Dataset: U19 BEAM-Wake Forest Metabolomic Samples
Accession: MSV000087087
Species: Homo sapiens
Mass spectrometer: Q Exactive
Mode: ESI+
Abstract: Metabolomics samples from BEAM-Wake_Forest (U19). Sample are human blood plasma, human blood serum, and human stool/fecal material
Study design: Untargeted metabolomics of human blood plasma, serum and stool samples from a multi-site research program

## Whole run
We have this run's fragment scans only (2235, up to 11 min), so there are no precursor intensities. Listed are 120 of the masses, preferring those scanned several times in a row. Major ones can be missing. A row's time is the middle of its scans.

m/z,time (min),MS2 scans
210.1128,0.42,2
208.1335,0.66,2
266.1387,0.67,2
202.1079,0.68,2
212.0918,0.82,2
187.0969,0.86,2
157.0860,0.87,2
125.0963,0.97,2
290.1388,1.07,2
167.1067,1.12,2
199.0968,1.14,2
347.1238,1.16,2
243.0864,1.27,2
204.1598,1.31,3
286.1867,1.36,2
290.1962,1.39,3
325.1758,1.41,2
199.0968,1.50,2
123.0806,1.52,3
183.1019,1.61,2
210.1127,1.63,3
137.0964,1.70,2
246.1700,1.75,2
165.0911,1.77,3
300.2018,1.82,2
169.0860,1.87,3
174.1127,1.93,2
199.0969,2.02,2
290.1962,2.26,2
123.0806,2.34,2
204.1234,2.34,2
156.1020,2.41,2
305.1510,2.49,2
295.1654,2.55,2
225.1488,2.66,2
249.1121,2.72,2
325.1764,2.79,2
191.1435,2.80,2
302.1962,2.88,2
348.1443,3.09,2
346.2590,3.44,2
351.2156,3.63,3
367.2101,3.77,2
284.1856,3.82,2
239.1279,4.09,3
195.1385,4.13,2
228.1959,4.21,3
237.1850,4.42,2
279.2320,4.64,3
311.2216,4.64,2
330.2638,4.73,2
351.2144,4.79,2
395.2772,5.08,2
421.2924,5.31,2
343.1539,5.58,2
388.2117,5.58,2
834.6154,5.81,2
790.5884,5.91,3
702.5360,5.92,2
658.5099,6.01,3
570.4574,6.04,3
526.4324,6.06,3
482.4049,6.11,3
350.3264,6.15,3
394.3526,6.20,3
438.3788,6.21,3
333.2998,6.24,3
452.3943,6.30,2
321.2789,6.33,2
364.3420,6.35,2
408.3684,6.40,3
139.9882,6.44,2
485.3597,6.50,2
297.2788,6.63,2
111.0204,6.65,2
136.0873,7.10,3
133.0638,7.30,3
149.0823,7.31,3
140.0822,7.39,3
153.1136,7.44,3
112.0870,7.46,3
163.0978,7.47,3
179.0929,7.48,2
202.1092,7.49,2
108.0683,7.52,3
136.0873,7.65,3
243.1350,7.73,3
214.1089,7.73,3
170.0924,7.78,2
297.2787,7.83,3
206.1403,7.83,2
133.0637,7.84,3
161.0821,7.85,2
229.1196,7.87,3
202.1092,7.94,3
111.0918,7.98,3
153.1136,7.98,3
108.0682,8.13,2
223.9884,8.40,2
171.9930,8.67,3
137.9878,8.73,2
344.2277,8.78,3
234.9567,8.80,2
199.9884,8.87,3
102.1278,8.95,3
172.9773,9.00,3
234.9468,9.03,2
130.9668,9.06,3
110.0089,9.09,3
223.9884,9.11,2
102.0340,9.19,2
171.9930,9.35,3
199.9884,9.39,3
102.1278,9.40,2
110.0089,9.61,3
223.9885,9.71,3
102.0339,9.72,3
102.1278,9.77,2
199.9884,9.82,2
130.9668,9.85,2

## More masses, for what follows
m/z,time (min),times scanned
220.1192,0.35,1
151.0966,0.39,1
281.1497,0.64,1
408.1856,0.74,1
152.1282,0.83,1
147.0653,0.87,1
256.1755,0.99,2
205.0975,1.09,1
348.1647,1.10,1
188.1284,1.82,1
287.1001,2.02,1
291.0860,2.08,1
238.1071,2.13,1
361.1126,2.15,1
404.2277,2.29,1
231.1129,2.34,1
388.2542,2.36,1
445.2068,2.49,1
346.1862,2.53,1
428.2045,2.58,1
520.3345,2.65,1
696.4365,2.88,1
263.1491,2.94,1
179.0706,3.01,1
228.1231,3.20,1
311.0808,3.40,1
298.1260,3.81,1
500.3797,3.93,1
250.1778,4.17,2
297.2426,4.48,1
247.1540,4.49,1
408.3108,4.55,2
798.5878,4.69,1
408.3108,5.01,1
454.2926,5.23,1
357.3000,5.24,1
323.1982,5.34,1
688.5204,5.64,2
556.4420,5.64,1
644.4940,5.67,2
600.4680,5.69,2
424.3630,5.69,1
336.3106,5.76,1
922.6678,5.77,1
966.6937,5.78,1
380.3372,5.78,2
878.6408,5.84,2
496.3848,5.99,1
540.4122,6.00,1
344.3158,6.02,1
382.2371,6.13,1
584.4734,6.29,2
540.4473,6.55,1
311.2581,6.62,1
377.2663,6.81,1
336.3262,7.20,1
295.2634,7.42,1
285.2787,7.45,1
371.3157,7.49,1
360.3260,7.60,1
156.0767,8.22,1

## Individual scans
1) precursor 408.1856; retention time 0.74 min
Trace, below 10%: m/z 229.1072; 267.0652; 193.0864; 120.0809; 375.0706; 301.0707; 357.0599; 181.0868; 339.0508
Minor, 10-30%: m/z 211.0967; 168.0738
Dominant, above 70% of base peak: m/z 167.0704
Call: Tentatively COc1cc(CC(O)CO)cc(OC)c1OC1OC(CO)C(O)C(O)C1O or a related isomer (C17H26O10, [M+NH4]+).
Fragment ions: m/z 229.1072 C11H17O5+; m/z 211.0967 C11H15O4+; m/z 193.0864 C11H13O3+; m/z 167.0704 C9H11O3+

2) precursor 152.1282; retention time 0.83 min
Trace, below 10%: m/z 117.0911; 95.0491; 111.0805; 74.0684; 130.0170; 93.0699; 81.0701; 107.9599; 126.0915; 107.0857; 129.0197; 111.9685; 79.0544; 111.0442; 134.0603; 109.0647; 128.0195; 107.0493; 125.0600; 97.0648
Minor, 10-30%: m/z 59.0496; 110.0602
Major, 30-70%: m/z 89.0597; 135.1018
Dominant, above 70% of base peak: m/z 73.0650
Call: [M+NH4]+ of C6H14O3; best candidate, uncertain: 2-(2-Ethoxyethoxy)ethanol, CCOCCOCCO. Class: Organooxygen compounds.
Fragment ions: m/z 135.1018 C6H15O3+ loss of NH3; m/z 117.0911 C6H13O2+ loss of H2O + NH3; m/z 89.0597 C4H9O2+; m/z 81.0701 C6H9+; m/z 73.0650 C4H9O+; m/z 59.0496 C3H7O+
Chance of each structure for C6H14O3 [M+NH4]+: 0.69 2-(2-Ethoxyethoxy)ethanol, CCOCCOCCO; 0.31 something else

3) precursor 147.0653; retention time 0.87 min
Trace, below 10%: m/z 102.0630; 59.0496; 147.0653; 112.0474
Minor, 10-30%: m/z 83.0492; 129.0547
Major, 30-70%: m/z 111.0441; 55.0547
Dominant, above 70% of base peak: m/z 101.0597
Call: C6H10O4, seen as [M+H]+. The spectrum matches adipic acid, O=C(O)CCCCC(=O)O (MSI level 2). Compound class: Lipids and lipid-like molecules > Fatty Acyls.
Fragment ions: m/z 147.0653 C6H11O4+ precursor; m/z 129.0547 C6H9O3+ loss of H2O; m/z 111.0441 C6H7O2+ loss of 2 H2O; m/z 101.0597 C5H9O2+ loss of CH2O2; m/z 83.0492 C5H7O+ loss of CH2O2 + H2O; m/z 59.0496 C3H7O+ loss of C3H4O3; m/z 55.0547 C4H7+ loss of C2H4O4

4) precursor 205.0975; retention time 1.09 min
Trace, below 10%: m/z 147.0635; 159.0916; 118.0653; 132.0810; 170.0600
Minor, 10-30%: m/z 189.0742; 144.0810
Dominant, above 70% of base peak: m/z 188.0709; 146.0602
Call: C11H12N2O2, seen as [M+H]+. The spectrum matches Tryptophan, O=C(O)C(N)Cc1c[nH]c2ccccc12 (MSI level 2). The isomer O=C(O)CNCc1c[nH]c2ccccc12 fits about as well. Class: Organoheterocyclic compounds / Indoles and derivatives.
Fragment ions: m/z 188.0709 C11H10NO2+ loss of NH3; m/z 170.0600 C11H8NO+ loss of H2O + NH3; m/z 159.0916 C10H11N2+ loss of CH2O2; m/z 146.0602 C9H8NO+ loss of C2H5NO; m/z 144.0810 C10H10N+ loss of CH3NO2; m/z 132.0810 C9H10N+ loss of C2H3NO2; m/z 118.0653 C8H8N+ loss of C3H5NO2

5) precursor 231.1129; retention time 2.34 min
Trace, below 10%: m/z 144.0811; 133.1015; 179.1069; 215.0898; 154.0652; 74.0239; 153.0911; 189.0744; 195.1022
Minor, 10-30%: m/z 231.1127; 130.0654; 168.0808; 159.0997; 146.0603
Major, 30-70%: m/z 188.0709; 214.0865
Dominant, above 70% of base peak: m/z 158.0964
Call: C13H14N2O2, seen as [M+H]+. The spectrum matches Tetrahydroharman-3-carboxylic acid, CC1NC(C(=O)O)Cc2c1[nH]c1ccccc21 (MSI level 2). Belongs to Alkaloids and derivatives / Harmala alkaloids.
Fragment ions: m/z 231.1127 C13H15N2O2+ precursor; m/z 214.0865 C13H12NO2+ loss of NH3; m/z 188.0709 C11H10NO2+ loss of C2H5N; m/z 168.0808 C12H10N+ loss of CH5NO2; m/z 158.0964 C11H12N+ loss of C2H3NO2; m/z 154.0652 C11H8N+ loss of C2H7NO2; m/z 146.0603 C9H8NO+ loss of C4H7NO; m/z 144.0811 C10H10N+ loss of C3H5NO2; m/z 130.0654 C9H8N+ indolylmethyl (quinolinium); m/z 74.0239 C2H4NO2+

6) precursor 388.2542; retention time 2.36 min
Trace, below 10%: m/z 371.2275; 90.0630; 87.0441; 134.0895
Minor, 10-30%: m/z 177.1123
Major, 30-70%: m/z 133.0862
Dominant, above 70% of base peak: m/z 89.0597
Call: [M+NH4]+ of C16H34O9; best candidate, uncertain: Octaethylene glycol, OCCOCCOCCOCCOCCOCCOCCOCCO. Class: Organooxygen compounds.
Fragment ions: m/z 371.2275 C16H35O9+ loss of NH3; m/z 177.1123 C8H17O4+; m/z 133.0862 C6H13O3+; m/z 89.0597 C4H9O2+; m/z 87.0441 C4H7O2+
Chance of each structure for C16H34O9 [M+NH4]+: 0.68 Octaethylene glycol, OCCOCCOCCOCCOCCOCCOCCOCCO; 0.32 something else

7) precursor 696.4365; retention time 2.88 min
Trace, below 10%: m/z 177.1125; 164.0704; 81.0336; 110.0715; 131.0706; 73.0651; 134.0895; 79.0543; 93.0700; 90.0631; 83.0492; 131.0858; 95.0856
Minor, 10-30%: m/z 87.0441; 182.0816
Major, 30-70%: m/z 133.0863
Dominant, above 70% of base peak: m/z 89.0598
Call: [M+NH4]+ of C30H62O16, probably HO-PEG15-OH, OCCOCCOCCOCCOCCOCCOCCOCCOCCOCCOCCOCCOCCOCCOCCO. Class: Organooxygen compounds.
Fragment ions: m/z 182.0816 C9H12NO3+; m/z 177.1125 C8H17O4+ (*CCOCCOCCOCCO); m/z 164.0704 C9H10NO2+; m/z 133.0863 C6H13O3+ (*CCOCCOCCO); m/z 131.0706 C6H11O3+; m/z 89.0598 C4H9O2+ (*CCOCCO); m/z 87.0441 C4H7O2+; m/z 81.0336 C5H5O+; m/z 73.0651 C4H9O+
Chance of each structure for C30H62O16 [M+NH4]+: 0.85 HO-PEG15-OH, OCCOCCOCCOCCOCCOCCOCCOCCOCCOCCOCCOCCOCCOCCOCCO; 0.15 something else

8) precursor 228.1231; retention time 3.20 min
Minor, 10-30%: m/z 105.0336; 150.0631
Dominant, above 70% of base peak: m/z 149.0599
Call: [M+NH4]+ of C11H14O4, probably 2-(2-Hydroxyethoxy)ethyl benzoate, O=C(OCCOCCO)c1ccccc1. Class: Benzene and substituted derivatives.
Fragment ions: m/z 149.0599 C9H9O2+ (*CCOC(=O)c1ccccc1); m/z 105.0336 C7H5O+ benzoyl
Chance of each structure for C11H14O4 [M+NH4]+: 0.82 2-(2-Hydroxyethoxy)ethyl benzoate, O=C(OCCOCCO)c1ccccc1; 0.18 something else

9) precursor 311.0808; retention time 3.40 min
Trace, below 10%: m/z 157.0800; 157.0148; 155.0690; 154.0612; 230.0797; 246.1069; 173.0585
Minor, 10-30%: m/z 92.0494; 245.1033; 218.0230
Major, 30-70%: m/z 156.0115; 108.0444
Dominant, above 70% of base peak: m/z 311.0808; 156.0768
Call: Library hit: Sulfadimethoxine; C12H14N4O4S; [M+H]+; COc1cc(NS(=O)(=O)c2ccc(N)cc2)nc(OC)n1. The isomer Sulfadoxine (COc1ncnc(NS(=O)(=O)c2ccc(N)cc2)c1OC) fits about as well. Compound class: Benzene and substituted derivatives.
Fragment ions: m/z 311.0808 C12H15N4O4S+ precursor; m/z 245.1033 C12H13N4O2+ loss of H2O2S; m/z 218.0230 C6H8N3O4S+ loss of C6H7N; m/z 156.0768 C6H10N3O2+; m/z 156.0115 C6H6NO2S+; m/z 154.0612 C6H8N3O2+; m/z 108.0444 C6H6NO+; m/z 92.0494 C6H6N+

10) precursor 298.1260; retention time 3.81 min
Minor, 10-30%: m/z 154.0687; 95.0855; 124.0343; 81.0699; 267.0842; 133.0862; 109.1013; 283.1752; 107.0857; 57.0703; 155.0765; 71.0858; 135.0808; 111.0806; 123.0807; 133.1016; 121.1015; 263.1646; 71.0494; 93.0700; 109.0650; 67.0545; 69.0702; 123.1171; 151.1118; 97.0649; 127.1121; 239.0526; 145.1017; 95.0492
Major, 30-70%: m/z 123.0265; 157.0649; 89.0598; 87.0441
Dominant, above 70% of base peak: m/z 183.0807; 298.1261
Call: Duloxetine, CNCCC(Oc1cccc2ccccc12)c1cccs1 or a close isomer (C18H19NOS, [M+H]+). Class: Naphthalenes.
Fragment ions: m/z 298.1261 C18H20NOS+ precursor; m/z 267.0842 C17H15OS+ loss of CH5N; m/z 239.0526 C15H11OS+ loss of C3H9N; m/z 183.0807 C13H11O+; m/z 157.0649 C11H9O+; m/z 154.0687 C8H12NS+; m/z 151.1118 C10H15O+; m/z 145.1017 C11H13+; m/z 135.0808 C9H11O+; m/z 133.1016 C10H13+; m/z 127.1121 C8H15O+; m/z 124.0343 C7H8S+•; m/z 123.1171 C9H15+; m/z 123.0807 C8H11O+; m/z 123.0265 C7H7S+; m/z 121.1015 C9H13+; m/z 111.0806 C7H11O+; m/z 109.1013 C8H13+; m/z 109.0650 C7H9O+; m/z 107.0857 C8H11+; m/z 97.0649 C6H9O+; m/z 95.0855 C7H11+; m/z 95.0492 C6H7O+; m/z 93.0700 C7H9+; m/z 81.0699 C6H9+; m/z 71.0858 C5H11+; m/z 71.0494 C4H7O+; m/z 69.0702 C5H9+; m/z 67.0545 C5H7+; m/z 57.0703 C4H9+
Chance of each structure for C18H19NOS [M+H]+: 0.26 Duloxetine, CNCCC(Oc1cccc2ccccc12)c1cccs1; 0.05 N-methyl-3-naphthalen-1-yloxy-3-thiophen-3-ylpropan-1-amine, CNCCC(Oc1cccc2ccccc12)c1ccsc1; 0.69 something else

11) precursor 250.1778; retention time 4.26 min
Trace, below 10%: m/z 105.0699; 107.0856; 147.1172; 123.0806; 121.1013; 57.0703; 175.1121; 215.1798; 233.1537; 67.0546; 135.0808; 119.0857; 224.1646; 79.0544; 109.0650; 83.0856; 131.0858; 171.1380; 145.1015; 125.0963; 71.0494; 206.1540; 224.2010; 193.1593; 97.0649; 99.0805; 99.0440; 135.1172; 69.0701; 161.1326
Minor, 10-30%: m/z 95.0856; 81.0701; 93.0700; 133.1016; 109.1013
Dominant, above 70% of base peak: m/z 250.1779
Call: Tentatively 13-aminotridec-8-enoic acid, NCCCCC=CCCCCCCC(=O)O or a related isomer (C13H25NO2, [M+Na]+). Class: Fatty Acyls. This ion alone may not settle the call.
Fragment ions: m/z 250.1779 C13H25NNaO2+ precursor; m/z 193.1593 C13H21O+; m/z 171.1380 C10H19O2+ loss of C3H6NNa; m/z 161.1326 C12H17+; m/z 147.1172 C11H15+; m/z 145.1015 C11H13+; m/z 135.1172 C10H15+; m/z 135.0808 C9H11O+; m/z 133.1016 C10H13+; m/z 131.0858 C10H11+; m/z 125.0963 C8H13O+; m/z 123.0806 C8H11O+; m/z 121.1013 C9H13+; m/z 119.0857 C9H11+; m/z 109.1013 C8H13+; m/z 109.0650 C7H9O+; m/z 107.0856 C8H11+; m/z 105.0699 C8H9+; m/z 99.0805 C6H11O+; m/z 99.0440 C5H7O2+; m/z 97.0649 C6H9O+; m/z 95.0856 C7H11+; m/z 93.0700 C7H9+; m/z 83.0856 C6H11+; m/z 81.0701 C6H9+; m/z 79.0544 C6H7+; m/z 71.0494 C4H7O+; m/z 69.0701 C5H9+; m/z 67.0546 C5H7+; m/z 57.0703 C4H9+

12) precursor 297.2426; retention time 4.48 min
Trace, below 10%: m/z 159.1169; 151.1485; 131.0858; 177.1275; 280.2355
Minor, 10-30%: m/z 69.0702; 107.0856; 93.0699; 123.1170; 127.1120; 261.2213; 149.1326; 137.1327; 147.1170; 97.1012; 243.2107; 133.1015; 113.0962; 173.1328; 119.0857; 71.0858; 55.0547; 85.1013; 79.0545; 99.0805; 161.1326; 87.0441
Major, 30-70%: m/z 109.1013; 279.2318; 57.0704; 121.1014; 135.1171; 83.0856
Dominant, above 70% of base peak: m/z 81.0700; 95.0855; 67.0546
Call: A weak lead: FA 18:1;O2, C18H34O4, [M+H-H2O]+.
Fragment ions: m/z 279.2318 C18H31O2+ loss of H2O; m/z 261.2213 C18H29O+ loss of 2 H2O; m/z 243.2107 C18H27+ loss of 3 H2O; m/z 161.1326 C12H17+; m/z 159.1169 C12H15+; m/z 151.1485 C11H19+; m/z 149.1326 C11H17+; m/z 147.1170 C11H15+; m/z 137.1327 C10H17+; m/z 135.1171 C10H15+; m/z 133.1015 C10H13+; m/z 131.0858 C10H11+; m/z 127.1120 C8H15O+; m/z 123.1170 C9H15+; m/z 121.1014 C9H13+; m/z 119.0857 C9H11+; m/z 113.0962 C7H13O+; m/z 109.1013 C8H13+; m/z 107.0856 C8H11+; m/z 99.0805 C6H11O+; m/z 97.1012 C7H13+; m/z 95.0855 C7H11+; m/z 93.0699 C7H9+; m/z 87.0441 C4H7O2+; m/z 85.1013 C6H13+; m/z 83.0856 C6H11+; m/z 81.0700 C6H9+; m/z 79.0545 C6H7+; m/z 71.0858 C5H11+; m/z 69.0702 C5H9+; m/z 67.0546 C5H7+; m/z 57.0704 C4H9+; m/z 55.0547 C4H7+

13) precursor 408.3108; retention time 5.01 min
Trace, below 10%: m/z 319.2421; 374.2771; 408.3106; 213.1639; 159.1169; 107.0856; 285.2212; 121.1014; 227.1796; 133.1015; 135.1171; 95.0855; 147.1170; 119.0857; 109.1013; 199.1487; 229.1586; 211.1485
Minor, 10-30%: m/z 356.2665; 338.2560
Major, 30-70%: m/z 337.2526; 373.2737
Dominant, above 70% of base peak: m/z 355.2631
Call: Tentatively 7alpha-hydroxy-3-oxo-5beta-cholan-24-oate, CC(CCC(=O)O)C1CCC2C3C(O)CC4CC(=O)CCC4(C)C3CCC12C or a related isomer (C24H38O4, [M+NH4]+). Class: Steroids and steroid derivatives.
Fragment ions: m/z 408.3106 C24H42NO4+ precursor; m/z 373.2737 C24H37O3+ loss of H2O + NH3; m/z 355.2631 C24H35O2+ loss of 2 H2O + NH3; m/z 337.2526 C24H33O+; m/z 319.2421 C24H31+; m/z 213.1639 C16H21+; m/z 159.1169 C12H15+; m/z 121.1014 C9H13+; m/z 107.0856 C8H11+
Chance of each structure for C24H38O4 [M+NH4]+: 0.41 7alpha-hydroxy-3-oxo-5beta-cholan-24-oate, CC(CCC(=O)O)C1CCC2C3C(O)CC4CC(=O)CCC4(C)C3CCC12C; 0.24 12alpha-hydroxy-3-oxo-5beta-cholan-24-oate, CC(CCC(=O)O)C1CCC2C3CCC4CC(=O)CCC4(C)C3CC(O)C12C; 0.06 3beta-Hydroxy-11-oxo-5beta-cholan-24-oic Acid, CC(CCC(=O)O)C1CCC2C3CCC4CC(O)CCC4(C)C3C(=O)CC12C; 0.05 CC(CCC(=O)O)C1CCC2C3CC(=O)C4CC(O)CCC4(C)C3CCC12C; 0.24 something else

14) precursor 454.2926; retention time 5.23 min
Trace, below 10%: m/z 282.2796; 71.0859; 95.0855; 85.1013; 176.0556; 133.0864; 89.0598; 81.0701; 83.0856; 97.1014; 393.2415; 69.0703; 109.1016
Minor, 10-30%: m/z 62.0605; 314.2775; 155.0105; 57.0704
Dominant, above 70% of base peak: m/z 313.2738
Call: Fragments are those of a lysophosphatidylethanolamine. Mass fits LPE 16:0, C21H44NO7P, as [M+H]+.
Fragment ions: m/z 313.2738 C19H37O3+; m/z 282.2796 C18H36NO+; m/z 155.0105 C3H8O5P+; m/z 133.0864 C6H13O3+; m/z 97.1014 C7H13+; m/z 95.0855 C7H11+; m/z 89.0598 C4H9O2+; m/z 85.1013 C6H13+; m/z 83.0856 C6H11+; m/z 81.0701 C6H9+; m/z 71.0859 C5H11+; m/z 62.0605 C2H8NO+; m/z 57.0704 C4H9+

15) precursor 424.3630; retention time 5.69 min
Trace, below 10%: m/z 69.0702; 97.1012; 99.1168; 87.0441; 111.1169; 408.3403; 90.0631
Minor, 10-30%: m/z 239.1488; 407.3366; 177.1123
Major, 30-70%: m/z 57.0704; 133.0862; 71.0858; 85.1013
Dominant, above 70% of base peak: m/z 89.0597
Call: Tentatively Laureth-5, CCCCCCCCCCCCOCCOCCOCCOCCOCCO or a related isomer (C22H46O6, [M+NH4]+). Class: Organooxygen compounds.
Fragment ions: m/z 407.3366 C22H47O6+ loss of NH3; m/z 239.1488 C10H23O6+; m/z 99.1168 C7H15+; m/z 97.1012 C7H13+; m/z 87.0441 C4H7O2+; m/z 85.1013 C6H13+; m/z 71.0858 C5H11+; m/z 69.0702 C5H9+; m/z 57.0704 C4H9+

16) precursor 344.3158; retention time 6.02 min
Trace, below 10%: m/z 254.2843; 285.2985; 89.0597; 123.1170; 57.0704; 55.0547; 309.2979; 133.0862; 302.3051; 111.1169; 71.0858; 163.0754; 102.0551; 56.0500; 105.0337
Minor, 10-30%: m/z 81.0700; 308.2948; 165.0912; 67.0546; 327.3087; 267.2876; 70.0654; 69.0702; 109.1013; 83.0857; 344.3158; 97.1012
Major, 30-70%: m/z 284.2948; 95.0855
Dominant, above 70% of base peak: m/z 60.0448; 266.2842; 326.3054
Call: Lipid Cer 20:0;O2 (C20H41NO3, [M+H]+); chains and positions are not fixed.
Fragment ions: m/z 344.3158 C20H42NO3+ precursor; m/z 326.3054 C20H40NO2+ loss of H2O; m/z 308.2948 C20H38NO+ loss of 2 H2O; m/z 302.3051 C18H40NO2+ loss of C2H2O; m/z 284.2948 C18H38NO+ loss of C2H4O2; m/z 266.2842 C18H36N+ loss of C2H6O3; m/z 254.2843 C17H36N+ loss of C3H6O3; m/z 123.1170 C9H15+; m/z 111.1169 C8H15+; m/z 109.1013 C8H13+; m/z 97.1012 C7H13+; m/z 95.0855 C7H11+; m/z 83.0857 C6H11+; m/z 81.0700 C6H9+; m/z 71.0858 C5H11+; m/z 70.0654 C4H8N+; m/z 69.0702 C5H9+; m/z 67.0546 C5H7+; m/z 60.0448 C2H6NO+; m/z 57.0704 C4H9+; m/z 55.0547 C4H7+

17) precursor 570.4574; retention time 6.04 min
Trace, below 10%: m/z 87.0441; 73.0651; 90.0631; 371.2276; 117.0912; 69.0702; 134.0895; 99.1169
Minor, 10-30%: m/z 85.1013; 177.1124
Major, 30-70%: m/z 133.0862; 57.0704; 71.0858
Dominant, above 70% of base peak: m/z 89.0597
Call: Tentatively CCCCCCCCCCCCCOCCOCCOCCOCCOCCOCCOCCOCCO or a related isomer (C29H60O9, [M+NH4]+). Class: Organooxygen compounds.
Fragment ions: m/z 371.2276 C16H35O9+; m/z 177.1124 C8H17O4+; m/z 133.0862 C6H13O3+; m/z 117.0912 C6H13O2+; m/z 89.0597 C4H9O2+; m/z 87.0441 C4H7O2+; m/z 85.1013 C6H13+; m/z 73.0651 C4H9O+; m/z 71.0858 C5H11+; m/z 57.0704 C4H9+
Chance of each structure for C29H60O9 [M+NH4]+: 0.41 CCCCCCCCCCCCCOCCOCCOCCOCCOCCOCCOCCOCCO; 0.10 CC(C)CCCCCCCCCCOCCOCCOCCOCCOCCOCCOCCOCCO; 0.49 something else

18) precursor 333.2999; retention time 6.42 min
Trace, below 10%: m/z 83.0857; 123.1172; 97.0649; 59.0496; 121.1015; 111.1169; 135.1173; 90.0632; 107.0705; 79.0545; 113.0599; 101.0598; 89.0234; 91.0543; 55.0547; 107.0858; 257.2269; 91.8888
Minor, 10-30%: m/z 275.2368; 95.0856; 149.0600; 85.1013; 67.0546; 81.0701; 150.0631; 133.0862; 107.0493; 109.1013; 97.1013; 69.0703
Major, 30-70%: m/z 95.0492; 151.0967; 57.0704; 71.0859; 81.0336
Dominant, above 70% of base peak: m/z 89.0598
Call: [M+H]+ of C19H40O4; probably 2-[2-(2-tridecoxyethoxy)ethoxy]ethanol, CCCCCCCCCCCCCOCCOCCOCCO or a near isomer. Class: Organooxygen compounds.
Fragment ions: m/z 151.0967 C6H15O4+; m/z 135.1173 C10H15+; m/z 123.1172 C9H15+; m/z 121.1015 C9H13+; m/z 113.0599 C6H9O2+; m/z 111.1169 C8H15+; m/z 109.1013 C8H13+; m/z 107.0705 C4H11O3+; m/z 97.1013 C7H13+; m/z 97.0649 C6H9O+; m/z 95.0856 C7H11+; m/z 95.0492 C6H7O+; m/z 85.1013 C6H13+; m/z 83.0857 C6H11+; m/z 81.0701 C6H9+; m/z 81.0336 C5H5O+; m/z 79.0545 C6H7+; m/z 71.0859 C5H11+; m/z 69.0703 C5H9+; m/z 67.0546 C5H7+; m/z 59.0496 C3H7O+; m/z 57.0704 C4H9+

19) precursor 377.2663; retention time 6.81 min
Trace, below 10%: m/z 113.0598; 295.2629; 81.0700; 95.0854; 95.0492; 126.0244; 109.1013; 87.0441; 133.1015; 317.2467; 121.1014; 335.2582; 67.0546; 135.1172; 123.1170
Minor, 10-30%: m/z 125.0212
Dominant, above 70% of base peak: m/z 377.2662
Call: Tentatively Persenone B, CCCCCCCCCCCCCC=CC(=O)CC(O)COC(C)=O or a related isomer (C21H38O4, [M+Na]+).
Fragment ions: m/z 377.2662 C21H38NaO4+ precursor; m/z 295.2629 C19H35O2+ loss of C2H3NaO2; m/z 133.1015 C10H13+; m/z 125.0212 C4H6NaO3+; m/z 113.0598 C6H9O2+; m/z 109.1013 C8H13+; m/z 95.0854 C7H11+; m/z 95.0492 C6H7O+; m/z 87.0441 C4H7O2+; m/z 81.0700 C6H9+

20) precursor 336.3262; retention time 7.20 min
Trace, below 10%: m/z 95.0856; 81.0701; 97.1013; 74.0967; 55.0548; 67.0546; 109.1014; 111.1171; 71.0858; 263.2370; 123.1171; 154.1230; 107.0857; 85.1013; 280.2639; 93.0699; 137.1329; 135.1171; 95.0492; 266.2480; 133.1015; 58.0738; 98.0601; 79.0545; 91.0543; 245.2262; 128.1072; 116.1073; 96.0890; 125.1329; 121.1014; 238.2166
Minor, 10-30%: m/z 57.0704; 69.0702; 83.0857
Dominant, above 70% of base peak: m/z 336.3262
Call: Probably FA 18:2 amide of isobutylamine, C22H41NO, as [M+H]+.
Fragment ions: m/z 336.3262 C22H42NO+ precursor; m/z 280.2639 C18H34NO+ loss of C4H8; m/z 266.2480 C17H32NO+ loss of C5H10; m/z 263.2370 C18H31O+ loss of C4H11N; m/z 154.1230 C9H16NO+; m/z 137.1329 C10H17+; m/z 135.1171 C10H15+; m/z 133.1015 C10H13+; m/z 128.1072 C7H14NO+; m/z 125.1329 C9H17+; m/z 123.1171 C9H15+; m/z 121.1014 C9H13+; m/z 116.1073 C6H14NO+; m/z 111.1171 C8H15+; m/z 109.1014 C8H13+; m/z 107.0857 C8H11+; m/z 98.0601 C5H8NO+; m/z 97.1013 C7H13+; m/z 95.0856 C7H11+; m/z 95.0492 C6H7O+; m/z 93.0699 C7H9+; m/z 91.0543 C7H7+; m/z 85.1013 C6H13+; m/z 83.0857 C6H11+; m/z 81.0701 C6H9+; m/z 79.0545 C6H7+; m/z 74.0967 C4H12N+; m/z 71.0858 C5H11+; m/z 69.0702 C5H9+; m/z 67.0546 C5H7+; m/z 57.0704 C4H9+; m/z 55.0548 C4H7+

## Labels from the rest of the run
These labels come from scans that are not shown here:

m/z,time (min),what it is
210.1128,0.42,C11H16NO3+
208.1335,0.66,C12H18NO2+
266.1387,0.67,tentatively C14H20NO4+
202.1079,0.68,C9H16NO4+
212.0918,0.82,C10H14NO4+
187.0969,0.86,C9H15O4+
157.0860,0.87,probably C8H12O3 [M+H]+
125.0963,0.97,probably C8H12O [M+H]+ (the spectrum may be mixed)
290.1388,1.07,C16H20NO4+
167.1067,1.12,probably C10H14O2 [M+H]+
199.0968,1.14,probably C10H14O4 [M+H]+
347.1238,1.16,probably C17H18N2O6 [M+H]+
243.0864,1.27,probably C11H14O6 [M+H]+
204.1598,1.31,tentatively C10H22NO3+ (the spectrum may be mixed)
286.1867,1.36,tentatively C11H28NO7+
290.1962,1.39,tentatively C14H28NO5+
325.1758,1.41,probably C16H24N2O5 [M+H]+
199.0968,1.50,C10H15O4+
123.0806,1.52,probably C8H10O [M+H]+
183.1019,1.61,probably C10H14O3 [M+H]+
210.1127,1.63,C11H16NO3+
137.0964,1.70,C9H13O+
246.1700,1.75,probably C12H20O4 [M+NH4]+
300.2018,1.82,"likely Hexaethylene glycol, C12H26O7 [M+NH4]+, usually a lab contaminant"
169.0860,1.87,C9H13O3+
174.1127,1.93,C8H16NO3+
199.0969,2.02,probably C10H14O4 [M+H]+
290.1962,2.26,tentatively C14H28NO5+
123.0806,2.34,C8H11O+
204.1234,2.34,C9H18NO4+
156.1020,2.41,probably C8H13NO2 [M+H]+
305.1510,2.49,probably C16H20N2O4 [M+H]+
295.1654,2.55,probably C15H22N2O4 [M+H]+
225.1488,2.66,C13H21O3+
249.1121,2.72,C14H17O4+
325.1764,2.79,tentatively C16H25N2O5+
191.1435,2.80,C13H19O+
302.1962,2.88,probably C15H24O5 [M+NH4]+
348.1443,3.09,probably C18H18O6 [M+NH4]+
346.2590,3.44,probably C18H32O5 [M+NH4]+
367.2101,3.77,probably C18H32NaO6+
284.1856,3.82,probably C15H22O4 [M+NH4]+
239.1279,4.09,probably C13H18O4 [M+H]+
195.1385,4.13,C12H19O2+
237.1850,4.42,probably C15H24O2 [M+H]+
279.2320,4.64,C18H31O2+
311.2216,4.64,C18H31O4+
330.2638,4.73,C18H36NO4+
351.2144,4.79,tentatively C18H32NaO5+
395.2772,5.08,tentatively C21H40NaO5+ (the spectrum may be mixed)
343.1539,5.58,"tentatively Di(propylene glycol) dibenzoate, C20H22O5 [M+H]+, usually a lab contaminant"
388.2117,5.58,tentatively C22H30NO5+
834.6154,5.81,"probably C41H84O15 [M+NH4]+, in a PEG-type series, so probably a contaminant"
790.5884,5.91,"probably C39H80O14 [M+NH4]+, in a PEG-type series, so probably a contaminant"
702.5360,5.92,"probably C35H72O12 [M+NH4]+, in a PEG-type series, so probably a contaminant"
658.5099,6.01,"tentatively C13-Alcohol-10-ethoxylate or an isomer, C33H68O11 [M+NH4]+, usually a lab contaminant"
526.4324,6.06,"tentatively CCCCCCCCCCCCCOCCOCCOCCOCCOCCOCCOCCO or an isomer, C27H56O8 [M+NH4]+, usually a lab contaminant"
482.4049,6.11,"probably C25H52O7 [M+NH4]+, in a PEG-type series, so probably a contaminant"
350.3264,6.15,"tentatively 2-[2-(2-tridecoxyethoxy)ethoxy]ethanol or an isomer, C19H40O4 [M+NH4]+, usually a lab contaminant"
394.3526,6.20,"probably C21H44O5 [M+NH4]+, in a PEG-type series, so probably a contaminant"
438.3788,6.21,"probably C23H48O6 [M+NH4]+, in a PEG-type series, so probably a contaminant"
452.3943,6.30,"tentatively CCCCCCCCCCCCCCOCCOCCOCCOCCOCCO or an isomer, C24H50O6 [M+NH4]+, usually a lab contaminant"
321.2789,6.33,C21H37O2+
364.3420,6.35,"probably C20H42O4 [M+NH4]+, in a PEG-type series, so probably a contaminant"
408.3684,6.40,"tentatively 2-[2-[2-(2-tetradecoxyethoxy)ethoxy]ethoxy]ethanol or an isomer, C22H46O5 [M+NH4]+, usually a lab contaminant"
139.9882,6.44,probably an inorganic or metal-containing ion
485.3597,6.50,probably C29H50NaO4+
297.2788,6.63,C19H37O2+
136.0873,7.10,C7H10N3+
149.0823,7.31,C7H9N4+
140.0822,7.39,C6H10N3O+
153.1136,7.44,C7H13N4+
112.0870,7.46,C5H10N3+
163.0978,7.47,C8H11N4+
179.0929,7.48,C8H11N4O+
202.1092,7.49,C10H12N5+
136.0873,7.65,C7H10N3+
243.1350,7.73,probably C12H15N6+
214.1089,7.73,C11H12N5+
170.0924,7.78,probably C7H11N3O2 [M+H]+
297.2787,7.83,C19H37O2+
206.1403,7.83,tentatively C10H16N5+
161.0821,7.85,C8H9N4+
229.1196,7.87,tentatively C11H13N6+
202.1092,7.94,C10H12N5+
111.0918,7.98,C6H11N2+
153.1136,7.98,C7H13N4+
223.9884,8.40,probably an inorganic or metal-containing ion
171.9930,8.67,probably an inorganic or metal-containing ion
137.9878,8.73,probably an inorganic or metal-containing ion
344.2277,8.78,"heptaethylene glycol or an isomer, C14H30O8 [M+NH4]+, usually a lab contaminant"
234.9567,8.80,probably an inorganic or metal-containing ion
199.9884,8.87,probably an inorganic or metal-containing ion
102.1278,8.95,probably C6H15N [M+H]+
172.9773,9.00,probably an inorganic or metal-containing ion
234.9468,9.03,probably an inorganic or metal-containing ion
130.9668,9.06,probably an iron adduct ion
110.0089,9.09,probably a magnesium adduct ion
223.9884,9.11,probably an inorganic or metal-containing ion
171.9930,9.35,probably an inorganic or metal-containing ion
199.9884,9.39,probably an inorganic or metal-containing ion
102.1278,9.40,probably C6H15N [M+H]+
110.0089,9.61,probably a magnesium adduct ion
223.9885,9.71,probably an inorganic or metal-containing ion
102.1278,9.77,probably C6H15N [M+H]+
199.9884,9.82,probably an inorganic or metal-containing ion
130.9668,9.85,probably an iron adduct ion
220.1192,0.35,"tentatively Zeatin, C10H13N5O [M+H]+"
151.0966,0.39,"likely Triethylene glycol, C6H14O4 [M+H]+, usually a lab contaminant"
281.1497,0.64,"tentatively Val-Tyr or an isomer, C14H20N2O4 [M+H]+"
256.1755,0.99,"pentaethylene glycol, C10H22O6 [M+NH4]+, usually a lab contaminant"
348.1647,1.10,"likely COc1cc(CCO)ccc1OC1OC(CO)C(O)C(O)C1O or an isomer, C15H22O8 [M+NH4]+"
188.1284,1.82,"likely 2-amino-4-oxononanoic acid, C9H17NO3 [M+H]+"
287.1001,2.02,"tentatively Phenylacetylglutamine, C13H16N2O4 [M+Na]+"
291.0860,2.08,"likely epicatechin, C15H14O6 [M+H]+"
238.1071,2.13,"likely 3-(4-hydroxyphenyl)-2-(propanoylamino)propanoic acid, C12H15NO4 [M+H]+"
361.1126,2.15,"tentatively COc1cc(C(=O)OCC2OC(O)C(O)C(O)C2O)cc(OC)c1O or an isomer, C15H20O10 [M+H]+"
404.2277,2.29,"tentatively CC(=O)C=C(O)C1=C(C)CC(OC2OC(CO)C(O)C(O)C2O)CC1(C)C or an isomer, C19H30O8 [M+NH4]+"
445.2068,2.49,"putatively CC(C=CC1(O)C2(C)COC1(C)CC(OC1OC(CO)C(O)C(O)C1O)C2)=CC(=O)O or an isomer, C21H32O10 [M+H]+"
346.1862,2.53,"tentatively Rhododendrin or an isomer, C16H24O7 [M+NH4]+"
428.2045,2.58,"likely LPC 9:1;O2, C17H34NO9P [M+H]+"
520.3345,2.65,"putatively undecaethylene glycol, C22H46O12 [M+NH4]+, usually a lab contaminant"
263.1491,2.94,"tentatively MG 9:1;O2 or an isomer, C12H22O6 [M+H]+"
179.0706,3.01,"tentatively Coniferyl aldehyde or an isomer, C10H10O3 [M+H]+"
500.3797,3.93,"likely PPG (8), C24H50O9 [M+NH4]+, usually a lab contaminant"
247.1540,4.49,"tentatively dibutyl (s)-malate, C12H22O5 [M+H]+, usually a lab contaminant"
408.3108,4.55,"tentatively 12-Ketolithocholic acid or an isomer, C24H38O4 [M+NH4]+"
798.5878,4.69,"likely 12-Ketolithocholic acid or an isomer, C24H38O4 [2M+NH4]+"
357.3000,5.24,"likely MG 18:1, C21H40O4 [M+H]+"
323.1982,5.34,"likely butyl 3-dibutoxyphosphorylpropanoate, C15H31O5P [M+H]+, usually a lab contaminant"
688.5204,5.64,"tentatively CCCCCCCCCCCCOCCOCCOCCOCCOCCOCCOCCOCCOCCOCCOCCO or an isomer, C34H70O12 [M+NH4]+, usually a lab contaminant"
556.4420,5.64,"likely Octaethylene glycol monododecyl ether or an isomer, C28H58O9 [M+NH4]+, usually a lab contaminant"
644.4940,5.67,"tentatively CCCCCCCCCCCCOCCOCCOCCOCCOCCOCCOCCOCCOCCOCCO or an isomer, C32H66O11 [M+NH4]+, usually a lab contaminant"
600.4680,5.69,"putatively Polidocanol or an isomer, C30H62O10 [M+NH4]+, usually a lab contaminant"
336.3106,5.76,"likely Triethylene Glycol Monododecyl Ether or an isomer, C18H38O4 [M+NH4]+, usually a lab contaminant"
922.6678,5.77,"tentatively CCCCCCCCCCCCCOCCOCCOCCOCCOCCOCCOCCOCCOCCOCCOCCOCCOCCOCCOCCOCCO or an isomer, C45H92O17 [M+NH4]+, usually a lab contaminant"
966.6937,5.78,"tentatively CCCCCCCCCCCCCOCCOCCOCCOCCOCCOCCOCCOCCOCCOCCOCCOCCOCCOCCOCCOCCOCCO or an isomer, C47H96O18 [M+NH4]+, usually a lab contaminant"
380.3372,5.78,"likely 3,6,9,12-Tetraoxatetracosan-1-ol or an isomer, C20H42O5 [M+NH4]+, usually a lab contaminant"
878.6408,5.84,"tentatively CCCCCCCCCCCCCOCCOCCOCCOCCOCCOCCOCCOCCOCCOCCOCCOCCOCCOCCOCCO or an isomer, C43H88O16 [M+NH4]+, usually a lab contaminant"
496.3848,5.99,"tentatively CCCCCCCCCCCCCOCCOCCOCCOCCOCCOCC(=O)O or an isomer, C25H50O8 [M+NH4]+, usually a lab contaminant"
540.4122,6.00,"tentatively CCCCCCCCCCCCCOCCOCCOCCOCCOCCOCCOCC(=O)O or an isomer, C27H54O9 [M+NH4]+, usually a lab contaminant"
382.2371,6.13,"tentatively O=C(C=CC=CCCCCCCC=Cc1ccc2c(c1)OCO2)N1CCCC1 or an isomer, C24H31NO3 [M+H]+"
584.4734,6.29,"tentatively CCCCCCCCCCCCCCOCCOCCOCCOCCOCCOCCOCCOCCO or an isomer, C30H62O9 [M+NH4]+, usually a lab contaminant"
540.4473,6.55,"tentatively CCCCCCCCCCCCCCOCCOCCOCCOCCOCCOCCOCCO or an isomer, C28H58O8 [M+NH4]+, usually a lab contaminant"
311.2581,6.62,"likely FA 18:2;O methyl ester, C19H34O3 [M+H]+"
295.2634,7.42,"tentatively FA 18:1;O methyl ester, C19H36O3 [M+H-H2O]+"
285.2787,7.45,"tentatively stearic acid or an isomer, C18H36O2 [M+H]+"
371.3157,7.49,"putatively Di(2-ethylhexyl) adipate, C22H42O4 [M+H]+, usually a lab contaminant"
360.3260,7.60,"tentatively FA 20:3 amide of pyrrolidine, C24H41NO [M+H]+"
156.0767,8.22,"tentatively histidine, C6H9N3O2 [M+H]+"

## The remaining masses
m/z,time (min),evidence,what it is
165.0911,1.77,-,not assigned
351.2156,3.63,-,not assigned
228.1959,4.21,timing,probably [M+H]+ of the molecule that gives 250.1778 (tentatively 13-aminotridec-8-enoic acid or an isomer)
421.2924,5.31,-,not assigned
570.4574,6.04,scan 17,"tentatively CCCCCCCCCCCCCOCCOCCOCCOCCOCCOCCOCCOCCO or an isomer, C29H60O9 [M+NH4]+, usually a lab contaminant"
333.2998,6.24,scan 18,"likely 2-[2-(2-tridecoxyethoxy)ethoxy]ethanol or an isomer, C19H40O4 [M+H]+, usually a lab contaminant"
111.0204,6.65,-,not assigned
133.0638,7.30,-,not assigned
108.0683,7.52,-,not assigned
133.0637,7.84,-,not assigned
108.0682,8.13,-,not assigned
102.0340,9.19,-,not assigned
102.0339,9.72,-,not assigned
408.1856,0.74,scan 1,"tentatively COc1cc(CC(O)CO)cc(OC)c1OC1OC(CO)C(O)C(O)C1O or an isomer, C17H26O10 [M+NH4]+"
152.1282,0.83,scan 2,"tentatively 2-(2-Ethoxyethoxy)ethanol, C6H14O3 [M+NH4]+, usually a lab contaminant"
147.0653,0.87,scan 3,"putatively adipic acid, C6H10O4 [M+H]+"
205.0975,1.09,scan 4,"putatively Tryptophan or an isomer, C11H12N2O2 [M+H]+"
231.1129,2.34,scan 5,"putatively Tetrahydroharman-3-carboxylic acid, C13H14N2O2 [M+H]+"
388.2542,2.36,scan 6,"tentatively Octaethylene glycol, C16H34O9 [M+NH4]+, usually a lab contaminant"
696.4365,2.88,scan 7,"likely HO-PEG15-OH, C30H62O16 [M+NH4]+, usually a lab contaminant"
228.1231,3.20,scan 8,"likely 2-(2-Hydroxyethoxy)ethyl benzoate, C11H14O4 [M+NH4]+, usually a lab contaminant"
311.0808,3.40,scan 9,"putatively Sulfadimethoxine or an isomer, C12H14N4O4S [M+H]+, often an added standard"
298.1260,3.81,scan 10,"Duloxetine or an isomer, C18H19NOS [M+H]+"
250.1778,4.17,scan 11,"tentatively 13-aminotridec-8-enoic acid or an isomer, C13H25NO2 [M+Na]+"
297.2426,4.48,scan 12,"tentatively FA 18:1;O2, C18H34O4 [M+H-H2O]+"
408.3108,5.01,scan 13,"tentatively 7alpha-hydroxy-3-oxo-5beta-cholan-24-oate or an isomer, C24H38O4 [M+NH4]+"
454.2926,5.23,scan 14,"LPE 16:0, C21H44NO7P [M+H]+"
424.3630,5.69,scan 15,"tentatively Laureth-5 or an isomer, C22H46O6 [M+NH4]+, usually a lab contaminant"
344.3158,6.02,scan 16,"Cer 20:0;O2, C20H41NO3 [M+H]+"
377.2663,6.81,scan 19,"tentatively Persenone B or an isomer, C21H38O4 [M+Na]+"
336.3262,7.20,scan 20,"likely FA 18:2 amide of isobutylamine, C22H41NO [M+H]+"

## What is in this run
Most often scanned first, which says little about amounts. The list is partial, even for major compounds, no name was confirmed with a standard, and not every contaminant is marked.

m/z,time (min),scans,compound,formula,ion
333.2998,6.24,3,"likely 2-[2-(2-tridecoxyethoxy)ethoxy]ethanol or an isomer, usually a lab contaminant",C19H40O4,[M+H]+
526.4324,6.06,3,"tentatively CCCCCCCCCCCCCOCCOCCOCCOCCOCCOCCOCCO or an isomer, usually a lab contaminant",C27H56O8,[M+NH4]+
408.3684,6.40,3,"tentatively 2-[2-[2-(2-tetradecoxyethoxy)ethoxy]ethoxy]ethanol or an isomer, usually a lab contaminant",C22H46O5,[M+NH4]+
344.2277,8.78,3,"heptaethylene glycol or an isomer, usually a lab contaminant",C14H30O8,[M+NH4]+
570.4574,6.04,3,"tentatively CCCCCCCCCCCCCOCCOCCOCCOCCOCCOCCOCCOCCO or an isomer, usually a lab contaminant",C29H60O9,[M+NH4]+
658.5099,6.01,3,"tentatively C13-Alcohol-10-ethoxylate or an isomer, usually a lab contaminant",C33H68O11,[M+NH4]+
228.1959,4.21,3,tentatively 13-aminotridec-8-enoic acid or an isomer,C13H25NO2,probably [M+H]+
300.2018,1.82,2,"likely Hexaethylene glycol, usually a lab contaminant",C12H26O7,[M+NH4]+
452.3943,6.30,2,"tentatively CCCCCCCCCCCCCCOCCOCCOCCOCCOCCO or an isomer, usually a lab contaminant",C24H50O6,[M+NH4]+
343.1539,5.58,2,"tentatively Di(propylene glycol) dibenzoate, usually a lab contaminant",C20H22O5,[M+H]+
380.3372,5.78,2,"likely 3,6,9,12-Tetraoxatetracosan-1-ol or an isomer, usually a lab contaminant",C20H42O5,[M+NH4]+
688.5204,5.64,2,"tentatively CCCCCCCCCCCCOCCOCCOCCOCCOCCOCCOCCOCCOCCOCCOCCO or an isomer, usually a lab contaminant",C34H70O12,[M+NH4]+
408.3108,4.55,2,tentatively 12-Ketolithocholic acid or an isomer,C24H38O4,[M+NH4]+
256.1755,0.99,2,"pentaethylene glycol, usually a lab contaminant",C10H22O6,[M+NH4]+
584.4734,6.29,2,"tentatively CCCCCCCCCCCCCCOCCOCCOCCOCCOCCOCCOCCOCCO or an isomer, usually a lab contaminant",C30H62O9,[M+NH4]+
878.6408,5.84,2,"tentatively CCCCCCCCCCCCCOCCOCCOCCOCCOCCOCCOCCOCCOCCOCCOCCOCCOCCOCCOCCO or an isomer, usually a lab contaminant",C43H88O16,[M+NH4]+
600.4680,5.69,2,"putatively Polidocanol or an isomer, usually a lab contaminant",C30H62O10,[M+NH4]+
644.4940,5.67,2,"tentatively CCCCCCCCCCCCOCCOCCOCCOCCOCCOCCOCCOCCOCCOCCO or an isomer, usually a lab contaminant",C32H66O11,[M+NH4]+
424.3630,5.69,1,"tentatively Laureth-5 or an isomer, usually a lab contaminant",C22H46O6,[M+NH4]+
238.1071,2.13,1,likely 3-(4-hydroxyphenyl)-2-(propanoylamino)propanoic acid,C12H15NO4,[M+H]+
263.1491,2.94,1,tentatively MG 9:1;O2 or an isomer,C12H22O6,[M+H]+
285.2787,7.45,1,tentatively stearic acid or an isomer,C18H36O2,[M+H]+
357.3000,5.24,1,likely MG 18:1,C21H40O4,[M+H]+
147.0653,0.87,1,putatively adipic acid,C6H10O4,[M+H]+
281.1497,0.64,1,tentatively Val-Tyr or an isomer,C14H20N2O4,[M+H]+
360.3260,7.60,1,tentatively FA 20:3 amide of pyrrolidine,C24H41NO,[M+H]+
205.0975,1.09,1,putatively Tryptophan or an isomer,C11H12N2O2,[M+H]+
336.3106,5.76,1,"likely Triethylene Glycol Monododecyl Ether or an isomer, usually a lab contaminant",C18H38O4,[M+NH4]+
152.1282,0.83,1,"tentatively 2-(2-Ethoxyethoxy)ethanol, usually a lab contaminant",C6H14O3,[M+NH4]+
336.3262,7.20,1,likely FA 18:2 amide of isobutylamine,C22H41NO,[M+H]+
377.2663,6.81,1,tentatively Persenone B or an isomer,C21H38O4,[M+Na]+
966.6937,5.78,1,"tentatively CCCCCCCCCCCCCOCCOCCOCCOCCOCCOCCOCCOCCOCCOCCOCCOCCOCCOCCOCCOCCOCCO or an isomer, usually a lab contaminant",C47H96O18,[M+NH4]+
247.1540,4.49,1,"tentatively dibutyl (s)-malate, usually a lab contaminant",C12H22O5,[M+H]+
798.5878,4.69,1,likely 12-Ketolithocholic acid or an isomer,C24H38O4,[2M+NH4]+
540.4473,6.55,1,"tentatively CCCCCCCCCCCCCCOCCOCCOCCOCCOCCOCCOCCO or an isomer, usually a lab contaminant",C28H58O8,[M+NH4]+
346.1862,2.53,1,tentatively Rhododendrin or an isomer,C16H24O7,[M+NH4]+
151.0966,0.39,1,"likely Triethylene glycol, usually a lab contaminant",C6H14O4,[M+H]+
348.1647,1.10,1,likely COc1cc(CCO)ccc1OC1OC(CO)C(O)C(O)C1O or an isomer,C15H22O8,[M+NH4]+
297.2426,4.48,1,tentatively FA 18:1;O2,C18H34O4,[M+H-H2O]+
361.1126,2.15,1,tentatively COc1cc(C(=O)OCC2OC(O)C(O)C(O)C2O)cc(OC)c1O or an isomer,C15H20O10,[M+H]+
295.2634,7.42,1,tentatively FA 18:1;O methyl ester,C19H36O3,[M+H-H2O]+
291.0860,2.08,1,likely epicatechin,C15H14O6,[M+H]+
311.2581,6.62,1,likely FA 18:2;O methyl ester,C19H34O3,[M+H]+
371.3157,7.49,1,"putatively Di(2-ethylhexyl) adipate, usually a lab contaminant",C22H42O4,[M+H]+
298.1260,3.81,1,Duloxetine or an isomer,C18H19NOS,[M+H]+
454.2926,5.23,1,LPE 16:0,C21H44NO7P,[M+H]+
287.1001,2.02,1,tentatively Phenylacetylglutamine,C13H16N2O4,[M+Na]+
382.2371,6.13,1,tentatively O=C(C=CC=CCCCCCCC=Cc1ccc2c(c1)OCO2)N1CCCC1 or an isomer,C24H31NO3,[M+H]+
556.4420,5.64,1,"likely Octaethylene glycol monododecyl ether or an isomer, usually a lab contaminant",C28H58O9,[M+NH4]+
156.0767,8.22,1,tentatively histidine,C6H9N3O2,[M+H]+
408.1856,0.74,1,tentatively COc1cc(CC(O)CO)cc(OC)c1OC1OC(CO)C(O)C(O)C1O or an isomer,C17H26O10,[M+NH4]+
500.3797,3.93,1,"likely PPG (8), usually a lab contaminant",C24H50O9,[M+NH4]+
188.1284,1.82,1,likely 2-amino-4-oxononanoic acid,C9H17NO3,[M+H]+
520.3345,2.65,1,"putatively undecaethylene glycol, usually a lab contaminant",C22H46O12,[M+NH4]+
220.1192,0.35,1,tentatively Zeatin,C10H13N5O,[M+H]+
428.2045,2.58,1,likely LPC 9:1;O2,C17H34NO9P,[M+H]+
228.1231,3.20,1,"likely 2-(2-Hydroxyethoxy)ethyl benzoate, usually a lab contaminant",C11H14O4,[M+NH4]+
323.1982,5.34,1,"likely butyl 3-dibutoxyphosphorylpropanoate, usually a lab contaminant",C15H31O5P,[M+H]+
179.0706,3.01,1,tentatively Coniferyl aldehyde or an isomer,C10H10O3,[M+H]+
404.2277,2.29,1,tentatively CC(=O)C=C(O)C1=C(C)CC(OC2OC(CO)C(O)C(O)C2O)CC1(C)C or an isomer,C19H30O8,[M+NH4]+
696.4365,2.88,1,"likely HO-PEG15-OH, usually a lab contaminant",C30H62O16,[M+NH4]+
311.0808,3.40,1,"putatively Sulfadimethoxine or an isomer, often an added standard",C12H14N4O4S,[M+H]+
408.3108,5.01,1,tentatively 7alpha-hydroxy-3-oxo-5beta-cholan-24-oate or an isomer,C24H38O4,[M+NH4]+
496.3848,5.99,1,"tentatively CCCCCCCCCCCCCOCCOCCOCCOCCOCCOCC(=O)O or an isomer, usually a lab contaminant",C25H50O8,[M+NH4]+
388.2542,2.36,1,"tentatively Octaethylene glycol, usually a lab contaminant",C16H34O9,[M+NH4]+
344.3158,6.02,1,Cer 20:0;O2,C20H41NO3,[M+H]+
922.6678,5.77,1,"tentatively CCCCCCCCCCCCCOCCOCCOCCOCCOCCOCCOCCOCCOCCOCCOCCOCCOCCOCCOCCOCCO or an isomer, usually a lab contaminant",C45H92O17,[M+NH4]+
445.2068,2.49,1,putatively CC(C=CC1(O)C2(C)COC1(C)CC(OC1OC(CO)C(O)C(O)C1O)C2)=CC(=O)O or an isomer,C21H32O10,[M+H]+
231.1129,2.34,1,putatively Tetrahydroharman-3-carboxylic acid,C13H14N2O2,[M+H]+
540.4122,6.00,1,"tentatively CCCCCCCCCCCCCOCCOCCOCCOCCOCCOCCOCC(=O)O or an isomer, usually a lab contaminant",C27H54O9,[M+NH4]+